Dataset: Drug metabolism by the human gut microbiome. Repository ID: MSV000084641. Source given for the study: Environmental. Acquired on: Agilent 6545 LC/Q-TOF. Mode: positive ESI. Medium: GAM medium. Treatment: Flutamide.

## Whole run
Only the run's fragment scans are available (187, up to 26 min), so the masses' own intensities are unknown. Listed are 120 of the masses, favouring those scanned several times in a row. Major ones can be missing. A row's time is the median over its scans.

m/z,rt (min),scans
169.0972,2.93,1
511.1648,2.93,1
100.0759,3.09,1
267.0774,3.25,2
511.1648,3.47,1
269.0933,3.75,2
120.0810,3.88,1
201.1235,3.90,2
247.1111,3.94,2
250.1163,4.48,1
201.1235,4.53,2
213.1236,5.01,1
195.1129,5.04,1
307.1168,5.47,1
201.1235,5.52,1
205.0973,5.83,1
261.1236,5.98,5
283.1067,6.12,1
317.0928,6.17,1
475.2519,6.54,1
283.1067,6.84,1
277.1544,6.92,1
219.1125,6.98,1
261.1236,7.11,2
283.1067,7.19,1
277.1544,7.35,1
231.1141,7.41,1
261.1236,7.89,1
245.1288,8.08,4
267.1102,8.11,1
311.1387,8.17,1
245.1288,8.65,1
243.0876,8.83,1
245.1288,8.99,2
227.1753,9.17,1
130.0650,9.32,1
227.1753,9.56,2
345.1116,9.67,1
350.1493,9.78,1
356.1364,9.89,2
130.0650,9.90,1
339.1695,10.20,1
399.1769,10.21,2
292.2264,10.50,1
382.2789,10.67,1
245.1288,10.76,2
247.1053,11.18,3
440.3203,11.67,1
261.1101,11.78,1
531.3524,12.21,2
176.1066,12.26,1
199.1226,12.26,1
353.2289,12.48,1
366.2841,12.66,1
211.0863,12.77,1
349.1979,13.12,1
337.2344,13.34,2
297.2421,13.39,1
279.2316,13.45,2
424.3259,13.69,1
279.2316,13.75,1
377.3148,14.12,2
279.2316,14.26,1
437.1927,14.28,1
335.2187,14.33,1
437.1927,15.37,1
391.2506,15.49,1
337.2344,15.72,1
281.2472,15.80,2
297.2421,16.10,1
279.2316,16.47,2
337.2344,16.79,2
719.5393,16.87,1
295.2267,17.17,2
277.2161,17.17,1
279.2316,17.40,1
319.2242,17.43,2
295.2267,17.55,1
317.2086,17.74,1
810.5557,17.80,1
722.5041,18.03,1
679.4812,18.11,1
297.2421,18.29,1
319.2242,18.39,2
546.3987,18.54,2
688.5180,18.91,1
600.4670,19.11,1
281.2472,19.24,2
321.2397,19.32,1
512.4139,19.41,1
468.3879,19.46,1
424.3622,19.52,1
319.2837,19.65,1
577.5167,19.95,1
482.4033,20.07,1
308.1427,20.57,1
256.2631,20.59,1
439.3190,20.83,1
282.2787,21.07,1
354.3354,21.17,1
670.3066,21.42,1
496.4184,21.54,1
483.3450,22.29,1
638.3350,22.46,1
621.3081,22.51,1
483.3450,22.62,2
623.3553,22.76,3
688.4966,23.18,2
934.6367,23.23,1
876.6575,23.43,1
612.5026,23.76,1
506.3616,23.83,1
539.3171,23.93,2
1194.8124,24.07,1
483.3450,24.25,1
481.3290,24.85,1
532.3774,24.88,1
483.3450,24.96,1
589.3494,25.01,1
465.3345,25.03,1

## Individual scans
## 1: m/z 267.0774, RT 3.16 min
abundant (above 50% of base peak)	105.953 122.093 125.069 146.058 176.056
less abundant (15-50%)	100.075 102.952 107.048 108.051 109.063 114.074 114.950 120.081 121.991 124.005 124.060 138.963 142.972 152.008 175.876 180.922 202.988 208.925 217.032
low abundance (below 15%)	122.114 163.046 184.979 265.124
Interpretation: C10H16N2NaO3S+; most likely C10H16N2O3S as [M+Na]+. No structure assigned. This ion alone may not settle the call.

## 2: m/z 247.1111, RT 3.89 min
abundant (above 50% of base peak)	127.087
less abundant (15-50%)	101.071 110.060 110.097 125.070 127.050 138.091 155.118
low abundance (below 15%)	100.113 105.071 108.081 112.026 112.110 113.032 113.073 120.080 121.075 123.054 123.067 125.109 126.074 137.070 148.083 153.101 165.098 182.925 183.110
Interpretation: C10H19N2O3S+; most likely C10H18N2O3S as [M+H]+. No structure assigned. Class: Carboxylic acids and derivatives.

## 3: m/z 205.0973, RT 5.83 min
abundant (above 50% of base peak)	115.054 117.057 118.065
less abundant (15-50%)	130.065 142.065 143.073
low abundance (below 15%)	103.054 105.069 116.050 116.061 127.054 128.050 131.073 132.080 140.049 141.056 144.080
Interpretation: Tryptophan, C11H12N2O2, [M+H]+, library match (level 2). SMILES NC(Cc1c[nH]c2ccccc12)C(=O)O. Belongs to Organoheterocyclic compounds > Indoles and derivatives.

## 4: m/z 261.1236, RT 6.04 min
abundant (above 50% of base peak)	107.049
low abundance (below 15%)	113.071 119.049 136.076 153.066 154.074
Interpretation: [M+H]+ of C14H16N2O3. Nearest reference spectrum cyclo(tyrosyl-prolyl), O=C1NC(Cc2ccc(O)cc2)C(=O)N2CCCC12; the fit is partial, so an isomer is as likely. Belongs to Organic acids and derivatives > Carboxylic acids and derivatives.

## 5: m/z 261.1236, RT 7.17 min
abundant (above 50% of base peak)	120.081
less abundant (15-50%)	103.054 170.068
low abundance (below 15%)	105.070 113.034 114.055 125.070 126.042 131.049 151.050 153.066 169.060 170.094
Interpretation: Tentative: cyclo(Phe-4-Hyp) (C14H16N2O3, [M+H]+), O=C1NC(Cc2ccccc2)C(=O)N2CC(O)CC12, or a close isomer. Belongs to Carboxylic acids and derivatives.

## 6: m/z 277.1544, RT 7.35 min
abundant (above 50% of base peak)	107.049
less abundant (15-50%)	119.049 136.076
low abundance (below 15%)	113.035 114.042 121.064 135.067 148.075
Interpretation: Level 3: C15H20N2O3 | [M+H]+ | Cyclo(Tyr-Leu) or isomer | CC(C)CC1NC(=O)C(Cc2ccc(O)cc2)NC1=O. Class: Carboxylic acids and derivatives.

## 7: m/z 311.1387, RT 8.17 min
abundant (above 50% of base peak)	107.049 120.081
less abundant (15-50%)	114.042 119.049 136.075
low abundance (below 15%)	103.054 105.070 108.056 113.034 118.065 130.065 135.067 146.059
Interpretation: Likely cyclo(L-Tyr-Phe), O=C1NC(Cc2ccc(O)cc2)C(=O)NC1Cc1ccccc1 or a close isomer (C18H18N2O3, [M+H]+). Class: Carboxylic acids and derivatives.

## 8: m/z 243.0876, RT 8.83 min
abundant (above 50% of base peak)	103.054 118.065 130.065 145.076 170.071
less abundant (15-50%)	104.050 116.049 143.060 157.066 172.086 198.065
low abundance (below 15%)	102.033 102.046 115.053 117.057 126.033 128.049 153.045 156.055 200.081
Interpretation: lumichrome, C12H10N4O2, [M+H]+, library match (level 2). SMILES Cc1cc2nc3nc(O)nc(O)c3nc2cc1C. Class: Pteridines and derivatives.

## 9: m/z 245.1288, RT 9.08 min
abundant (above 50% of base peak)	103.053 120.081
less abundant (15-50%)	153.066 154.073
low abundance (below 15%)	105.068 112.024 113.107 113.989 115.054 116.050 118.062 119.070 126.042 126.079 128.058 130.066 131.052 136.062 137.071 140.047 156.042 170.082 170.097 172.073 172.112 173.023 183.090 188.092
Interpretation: Tentatively cyclo(L-Phe-D-Pro), O=C1NC(Cc2ccccc2)C(=O)N2CCCC12 or a related isomer (C14H16N2O2, [M+H]+). Class: Carboxylic acids and derivatives.

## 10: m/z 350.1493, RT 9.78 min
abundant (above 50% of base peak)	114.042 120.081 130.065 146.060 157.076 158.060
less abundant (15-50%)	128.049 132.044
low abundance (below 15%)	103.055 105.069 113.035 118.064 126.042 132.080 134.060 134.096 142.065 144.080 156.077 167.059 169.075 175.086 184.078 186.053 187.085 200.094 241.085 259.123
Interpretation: Tentatively O=C1NC(Cc2ccccc2)C(=O)N2C1CC1(O)c3ccccc3NC21 or a related isomer (C20H19N3O3, [M+H]+). Class: Indoles and derivatives.
Chance of each structure for C20H19N3O3 [M+H]+: O=C1NC(Cc2ccccc2)C(=O)N2C1CC1(O)c3ccccc3NC21: 0.42; other: 0.58

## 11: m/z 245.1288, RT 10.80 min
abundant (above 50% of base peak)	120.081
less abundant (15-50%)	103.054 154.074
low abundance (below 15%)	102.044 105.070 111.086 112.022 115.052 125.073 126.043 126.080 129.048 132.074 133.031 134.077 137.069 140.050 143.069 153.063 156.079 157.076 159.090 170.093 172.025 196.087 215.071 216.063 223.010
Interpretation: Likely cyclo(L-Phe-D-Pro), O=C1NC(Cc2ccccc2)C(=O)N2CCCC12 or a close isomer (C14H16N2O2, [M+H]+). Class: Carboxylic acids and derivatives. A better scan would help confirm this.

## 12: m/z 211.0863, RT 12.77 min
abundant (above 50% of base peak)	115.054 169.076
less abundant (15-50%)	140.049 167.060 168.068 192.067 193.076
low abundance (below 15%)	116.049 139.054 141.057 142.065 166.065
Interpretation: Neutral losses: H2O to 193.076, C2H2O to 169.076, CH3NO to 166.065. Tentatively 1-acetyl beta carboline, CC(=O)c1nccc2c1[nH]c1ccccc12 or a related isomer (C13H10N2O, [M+H]+).
Chance of each structure for C13H10N2O [M+H]+: 1-acetyl beta carboline, CC(=O)c1nccc2c1[nH]c1ccccc12: 0.32; 1-(1H-perimidin-2-yl)ethanone, CC(=O)C1=Nc2cccc3cccc(c23)N1: 0.06; 1-(9H-pyrido[3,4-b]indol-4-yl)ethanone, CC(=O)c1cncc2[nH]c3ccccc3c12: 0.03; other: 0.59

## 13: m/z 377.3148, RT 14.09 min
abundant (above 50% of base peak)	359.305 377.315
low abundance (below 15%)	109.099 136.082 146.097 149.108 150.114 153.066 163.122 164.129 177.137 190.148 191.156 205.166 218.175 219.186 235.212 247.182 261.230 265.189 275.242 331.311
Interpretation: C23H41N2O2+; most likely C23H40N2O2 as [M+H]+. No structure assigned.

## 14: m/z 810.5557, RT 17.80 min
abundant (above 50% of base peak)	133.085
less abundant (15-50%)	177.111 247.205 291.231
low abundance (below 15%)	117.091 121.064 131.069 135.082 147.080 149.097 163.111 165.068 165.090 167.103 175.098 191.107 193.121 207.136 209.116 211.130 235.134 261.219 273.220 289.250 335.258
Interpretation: Tentatively CCCCCCCCCc1ccc(OCCOCCOCCOCCOCCOCCOCCOCCOCCOCCOCCOCCOCCO)cc1 or a related isomer (C41H76O14, [M+NH4]+). Class: Phenol ethers.
Chance of each structure for C41H76O14 [M+NH4]+: CCCCCCCCCc1ccc(OCCOCCOCCOCCOCCOCCOCCOCCOCCOCCOCCOCCOCCO)cc1: 0.38; CCC(C)CCC(CC)c1ccc(OCCOCCOCCOCCOCCOCCOCCOCCOCCOCCOCCOCCOCCO)cc1: 0.06; CCCCCCC(C)(C)c1ccc(OCCOCCOCCOCCOCCOCCOCCOCCOCCOCCOCCOCCOCCO)cc1: 0.05; CCCCCC(C)(CC)c1ccc(OCCOCCOCCOCCOCCOCCOCCOCCOCCOCCOCCOCCOCCO)cc1: 0.04; other: 0.47

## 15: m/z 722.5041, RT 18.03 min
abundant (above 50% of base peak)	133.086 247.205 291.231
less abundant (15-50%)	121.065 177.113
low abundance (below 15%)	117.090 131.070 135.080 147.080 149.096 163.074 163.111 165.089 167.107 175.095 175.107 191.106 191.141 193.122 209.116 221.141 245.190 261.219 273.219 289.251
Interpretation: Tentatively CCCCCCCCCc1ccc(OCCOCCOCCOCCOCCOCCOCCOCCOCCOCCOCCO)cc1 or a related isomer (C37H68O12, [M+NH4]+). Class: Phenol ethers.
Chance of each structure for C37H68O12 [M+NH4]+: CCCCCCCCCc1ccc(OCCOCCOCCOCCOCCOCCOCCOCCOCCOCCOCCO)cc1: 0.39; CCCCCCC(C)(C)c1ccc(OCCOCCOCCOCCOCCOCCOCCOCCOCCOCCOCCO)cc1: 0.05; CCC(C)CCC(CC)c1ccc(OCCOCCOCCOCCOCCOCCOCCOCCOCCOCCOCCO)cc1: 0.05; CCCCCC(C)(CC)c1ccc(OCCOCCOCCOCCOCCOCCOCCOCCOCCOCCOCCO)cc1: 0.04; other: 0.47

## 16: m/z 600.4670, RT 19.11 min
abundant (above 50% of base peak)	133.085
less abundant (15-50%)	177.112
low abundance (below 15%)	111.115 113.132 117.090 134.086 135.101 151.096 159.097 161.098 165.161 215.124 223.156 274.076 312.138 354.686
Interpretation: Likely Polidocanol, CCCCCCCCCCCCOCCOCCOCCOCCOCCOCCOCCOCCOCCO or a close isomer (C30H62O10, [M+NH4]+). Class: Organooxygen compounds.

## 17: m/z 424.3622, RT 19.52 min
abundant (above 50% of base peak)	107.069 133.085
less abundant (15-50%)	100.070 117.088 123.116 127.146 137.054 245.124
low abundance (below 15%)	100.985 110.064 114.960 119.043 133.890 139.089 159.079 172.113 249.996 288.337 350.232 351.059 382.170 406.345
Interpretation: Likely Laureth-5, CCCCCCCCCCCCOCCOCCOCCOCCOCCO or a close isomer (C22H46O6, [M+NH4]+).

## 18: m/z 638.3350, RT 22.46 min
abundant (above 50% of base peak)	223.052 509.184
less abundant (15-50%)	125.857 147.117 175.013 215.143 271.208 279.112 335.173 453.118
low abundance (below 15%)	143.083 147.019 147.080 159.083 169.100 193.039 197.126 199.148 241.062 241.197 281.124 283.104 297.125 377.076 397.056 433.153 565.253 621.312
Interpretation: [M+NH4]+ of C33H50O7P2; best candidate, uncertain: CC(C)(C)c1ccc(OP2OCC3(CO2)COP(=O)(Oc2ccc(C(C)(C)C)cc2C(C)(C)C)OC3)c(C(C)(C)C)c1.
Chance of each structure for C33H50O7P2 [M+NH4]+: CC(C)(C)c1ccc(OP2OCC3(CO2)COP(=O)(Oc2ccc(C(C)(C)C)cc2C(C)(C)C)OC3)c(C(C)(C)C)c1: 0.51; other: 0.49

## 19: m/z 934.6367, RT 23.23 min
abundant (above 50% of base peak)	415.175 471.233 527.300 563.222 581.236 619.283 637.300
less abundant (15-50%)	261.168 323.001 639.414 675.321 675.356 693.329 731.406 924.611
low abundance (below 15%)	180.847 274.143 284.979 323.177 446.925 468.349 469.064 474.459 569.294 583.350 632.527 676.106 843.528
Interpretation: [M+NH4]+ of C56H84O10; best candidate, uncertain: CC(C)(C)c1cc(CCC(=O)OCC(CO)(COC(=O)CCc2cc(C(C)(C)C)c(O)c(C(C)(C)C)c2)COC(=O)CCc2cc(C(C)(C)C)c(O)c(C(C)(C)C)c2)cc(C(C)(C)C)c1O. A better scan would help confirm this.
Chance of each structure for C56H84O10 [M+NH4]+: CC(C)(C)c1cc(CCC(=O)OCC(CO)(COC(=O)CCc2cc(C(C)(C)C)c(O)c(C(C)(C)C)c2)COC(=O)CCc2cc(C(C)(C)C)c(O)c(C(C)(C)C)c2)cc(C(C)(C)C)c1O: 0.61; other: 0.39

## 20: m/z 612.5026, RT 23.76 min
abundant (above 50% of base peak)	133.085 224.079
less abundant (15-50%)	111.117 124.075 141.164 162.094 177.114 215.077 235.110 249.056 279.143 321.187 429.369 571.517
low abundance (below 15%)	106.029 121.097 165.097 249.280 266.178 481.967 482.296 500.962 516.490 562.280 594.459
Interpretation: Tentatively CCCCCCCCCCCCCCCCOCCOCCOCCOCCOCCOCCOCCOCCO or a related isomer (C32H66O9, [M+NH4]+).

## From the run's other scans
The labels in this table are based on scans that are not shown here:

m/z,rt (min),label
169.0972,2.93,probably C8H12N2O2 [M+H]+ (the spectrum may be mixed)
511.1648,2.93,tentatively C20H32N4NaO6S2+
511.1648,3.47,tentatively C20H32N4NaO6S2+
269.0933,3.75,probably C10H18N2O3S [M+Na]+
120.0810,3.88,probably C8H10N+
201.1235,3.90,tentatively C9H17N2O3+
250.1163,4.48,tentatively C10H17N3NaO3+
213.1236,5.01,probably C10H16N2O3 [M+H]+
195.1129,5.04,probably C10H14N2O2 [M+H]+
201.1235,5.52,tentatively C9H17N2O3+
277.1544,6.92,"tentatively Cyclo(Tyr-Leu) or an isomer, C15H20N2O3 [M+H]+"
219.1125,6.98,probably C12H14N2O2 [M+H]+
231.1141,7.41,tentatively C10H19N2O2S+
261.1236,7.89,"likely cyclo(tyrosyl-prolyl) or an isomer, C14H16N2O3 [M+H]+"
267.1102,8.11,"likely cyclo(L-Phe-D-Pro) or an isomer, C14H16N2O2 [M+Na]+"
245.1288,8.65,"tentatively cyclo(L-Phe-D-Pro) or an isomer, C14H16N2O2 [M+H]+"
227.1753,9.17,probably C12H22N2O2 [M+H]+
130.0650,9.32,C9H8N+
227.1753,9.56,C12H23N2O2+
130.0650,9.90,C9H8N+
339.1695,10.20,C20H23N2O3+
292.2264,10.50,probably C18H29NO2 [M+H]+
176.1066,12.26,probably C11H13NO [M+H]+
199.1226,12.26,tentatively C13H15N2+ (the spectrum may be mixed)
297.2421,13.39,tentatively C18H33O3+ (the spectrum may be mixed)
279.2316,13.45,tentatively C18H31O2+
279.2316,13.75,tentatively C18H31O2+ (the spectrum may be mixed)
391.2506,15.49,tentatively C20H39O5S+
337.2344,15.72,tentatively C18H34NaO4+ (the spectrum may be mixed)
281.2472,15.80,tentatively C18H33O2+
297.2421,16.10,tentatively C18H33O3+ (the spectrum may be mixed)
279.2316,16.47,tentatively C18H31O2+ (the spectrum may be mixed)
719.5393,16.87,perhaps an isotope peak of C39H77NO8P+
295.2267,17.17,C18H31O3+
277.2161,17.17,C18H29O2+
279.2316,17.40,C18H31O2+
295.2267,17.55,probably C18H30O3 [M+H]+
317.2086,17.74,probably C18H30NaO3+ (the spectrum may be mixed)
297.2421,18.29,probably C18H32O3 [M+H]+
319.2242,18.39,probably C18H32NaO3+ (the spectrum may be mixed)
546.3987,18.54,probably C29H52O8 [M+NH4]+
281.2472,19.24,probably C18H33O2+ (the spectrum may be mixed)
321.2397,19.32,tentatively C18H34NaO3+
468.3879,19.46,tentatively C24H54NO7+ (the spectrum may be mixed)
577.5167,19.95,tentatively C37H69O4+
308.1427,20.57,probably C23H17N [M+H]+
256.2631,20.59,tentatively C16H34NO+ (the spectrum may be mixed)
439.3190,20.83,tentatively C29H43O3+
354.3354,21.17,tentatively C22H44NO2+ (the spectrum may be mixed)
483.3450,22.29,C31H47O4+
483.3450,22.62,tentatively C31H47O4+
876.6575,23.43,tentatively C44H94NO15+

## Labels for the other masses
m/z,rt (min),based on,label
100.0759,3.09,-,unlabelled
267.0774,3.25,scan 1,probably C10H16N2O3S [M+Na]+
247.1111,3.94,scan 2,probably C10H18N2O3S [M+H]+
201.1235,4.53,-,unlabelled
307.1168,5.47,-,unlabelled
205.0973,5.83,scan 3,"putatively Tryptophan, C11H12N2O2 [M+H]+"
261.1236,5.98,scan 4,"tentatively cyclo(tyrosyl-prolyl) or an isomer, C14H16N2O3 [M+H]+"
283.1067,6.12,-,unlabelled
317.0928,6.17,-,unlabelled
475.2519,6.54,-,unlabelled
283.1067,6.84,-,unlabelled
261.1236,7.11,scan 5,"tentatively cyclo(Phe-4-Hyp) or an isomer, C14H16N2O3 [M+H]+"
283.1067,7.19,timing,probably [M+Na]+ of the molecule that gives 261.1236 (tentatively cyclo(Phe-4-Hyp) or an isomer)
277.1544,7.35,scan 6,"tentatively Cyclo(Tyr-Leu) or an isomer, C15H20N2O3 [M+H]+"
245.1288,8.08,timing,probably [M+H]+ of the molecule that gives 267.1102 (likely cyclo(L-Phe-D-Pro) or an isomer)
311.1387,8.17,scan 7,"likely cyclo(L-Tyr-Phe) or an isomer, C18H18N2O3 [M+H]+"
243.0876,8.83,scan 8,"putatively lumichrome, C12H10N4O2 [M+H]+"
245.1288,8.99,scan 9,"tentatively cyclo(L-Phe-D-Pro) or an isomer, C14H16N2O2 [M+H]+"
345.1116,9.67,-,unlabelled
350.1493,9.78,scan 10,"tentatively O=C1NC(Cc2ccccc2)C(=O)N2C1CC1(O)c3ccccc3NC21 or an isomer, C20H19N3O3 [M+H]+"
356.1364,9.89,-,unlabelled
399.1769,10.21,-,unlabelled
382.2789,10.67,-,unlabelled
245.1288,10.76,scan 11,"likely cyclo(L-Phe-D-Pro) or an isomer, C14H16N2O2 [M+H]+"
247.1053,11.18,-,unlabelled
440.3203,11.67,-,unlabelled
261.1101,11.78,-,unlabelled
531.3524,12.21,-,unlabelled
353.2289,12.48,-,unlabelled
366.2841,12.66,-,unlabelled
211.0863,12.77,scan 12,"tentatively 1-acetyl beta carboline or an isomer, C13H10N2O [M+H]+"
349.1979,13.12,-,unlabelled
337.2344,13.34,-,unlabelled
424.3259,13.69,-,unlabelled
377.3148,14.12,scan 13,probably C23H40N2O2 [M+H]+
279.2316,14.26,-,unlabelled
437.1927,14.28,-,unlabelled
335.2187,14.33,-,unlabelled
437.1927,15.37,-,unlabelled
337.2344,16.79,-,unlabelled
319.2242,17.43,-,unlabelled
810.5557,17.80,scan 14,"tentatively CCCCCCCCCc1ccc(OCCOCCOCCOCCOCCOCCOCCOCCOCCOCCOCCOCCOCCO)cc1 or an isomer, C41H76O14 [M+NH4]+, usually a lab contaminant"
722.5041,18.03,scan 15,"tentatively CCCCCCCCCc1ccc(OCCOCCOCCOCCOCCOCCOCCOCCOCCOCCOCCO)cc1 or an isomer, C37H68O12 [M+NH4]+, usually a lab contaminant"
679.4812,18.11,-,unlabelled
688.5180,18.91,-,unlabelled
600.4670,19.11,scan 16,"likely Polidocanol or an isomer, C30H62O10 [M+NH4]+, usually a lab contaminant"
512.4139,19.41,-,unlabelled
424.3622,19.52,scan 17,"likely Laureth-5 or an isomer, C22H46O6 [M+NH4]+, usually a lab contaminant"
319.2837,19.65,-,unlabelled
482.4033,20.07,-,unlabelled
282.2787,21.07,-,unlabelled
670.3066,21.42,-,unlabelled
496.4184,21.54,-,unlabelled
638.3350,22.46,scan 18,"tentatively CC(C)(C)c1ccc(OP2OCC3(CO2)COP(=O)(Oc2ccc(C(C)(C)C)cc2C(C)(C)C)OC3)c(C(C)(C)C)c1, C33H50O7P2 [M+NH4]+, usually a lab contaminant"
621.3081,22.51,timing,"probably [M+H]+ of the molecule that gives 638.3350 (C33H50O7P2), usually a lab contaminant"
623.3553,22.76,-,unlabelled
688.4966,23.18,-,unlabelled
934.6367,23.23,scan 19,"tentatively CC(C)(C)c1cc(CCC(=O)OCC(CO)(COC(=O)CCc2cc(C(C)(C)C)c(O)c(C(C)(C)C)c2)COC(=O)CCc2cc(C(C)(C)C)c(O)c(C(C)(C)C)c2)cc(C(C)(C)C)c1O, C56H84O10 [M+NH4]+, usually a lab contaminant"
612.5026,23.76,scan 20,"tentatively CCCCCCCCCCCCCCCCOCCOCCOCCOCCOCCOCCOCCOCCO or an isomer, C32H66O9 [M+NH4]+, usually a lab contaminant"
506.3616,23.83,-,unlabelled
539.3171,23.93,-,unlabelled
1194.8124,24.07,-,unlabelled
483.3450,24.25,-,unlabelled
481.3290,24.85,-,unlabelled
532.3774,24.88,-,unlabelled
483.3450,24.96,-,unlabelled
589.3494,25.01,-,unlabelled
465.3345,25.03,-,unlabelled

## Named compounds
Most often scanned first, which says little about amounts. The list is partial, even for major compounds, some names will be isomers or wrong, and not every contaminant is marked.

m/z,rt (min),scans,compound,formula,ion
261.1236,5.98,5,tentatively cyclo(tyrosyl-prolyl) or an isomer,C14H16N2O3,[M+H]+
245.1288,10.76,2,likely cyclo(L-Phe-D-Pro) or an isomer,C14H16N2O2,[M+H]+
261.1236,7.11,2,tentatively cyclo(Phe-4-Hyp) or an isomer,C14H16N2O3,[M+H]+
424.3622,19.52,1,"likely Laureth-5 or an isomer, usually a lab contaminant",C22H46O6,[M+NH4]+
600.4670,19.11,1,"likely Polidocanol or an isomer, usually a lab contaminant",C30H62O10,[M+NH4]+
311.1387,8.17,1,likely cyclo(L-Tyr-Phe) or an isomer,C18H18N2O3,[M+H]+
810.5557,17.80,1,"tentatively CCCCCCCCCc1ccc(OCCOCCOCCOCCOCCOCCOCCOCCOCCOCCOCCOCCOCCO)cc1 or an isomer, usually a lab contaminant",C41H76O14,[M+NH4]+
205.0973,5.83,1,putatively Tryptophan,C11H12N2O2,[M+H]+
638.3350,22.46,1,"tentatively CC(C)(C)c1ccc(OP2OCC3(CO2)COP(=O)(Oc2ccc(C(C)(C)C)cc2C(C)(C)C)OC3)c(C(C)(C)C)c1, usually a lab contaminant",C33H50O7P2,[M+NH4]+
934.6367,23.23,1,"tentatively CC(C)(C)c1cc(CCC(=O)OCC(CO)(COC(=O)CCc2cc(C(C)(C)C)c(O)c(C(C)(C)C)c2)COC(=O)CCc2cc(C(C)(C)C)c(O)c(C(C)(C)C)c2)cc(C(C)(C)C)c1O, usually a lab contaminant",C56H84O10,[M+NH4]+
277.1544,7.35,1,tentatively Cyclo(Tyr-Leu) or an isomer,C15H20N2O3,[M+H]+
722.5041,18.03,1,"tentatively CCCCCCCCCc1ccc(OCCOCCOCCOCCOCCOCCOCCOCCOCCOCCOCCO)cc1 or an isomer, usually a lab contaminant",C37H68O12,[M+NH4]+
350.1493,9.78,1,tentatively O=C1NC(Cc2ccccc2)C(=O)N2C1CC1(O)c3ccccc3NC21 or an isomer,C20H19N3O3,[M+H]+
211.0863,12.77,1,tentatively 1-acetyl beta carboline or an isomer,C13H10N2O,[M+H]+
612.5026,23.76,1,"tentatively CCCCCCCCCCCCCCCCOCCOCCOCCOCCOCCOCCOCCOCCO or an isomer, usually a lab contaminant",C32H66O9,[M+NH4]+
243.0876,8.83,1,putatively lumichrome,C12H10N4O2,[M+H]+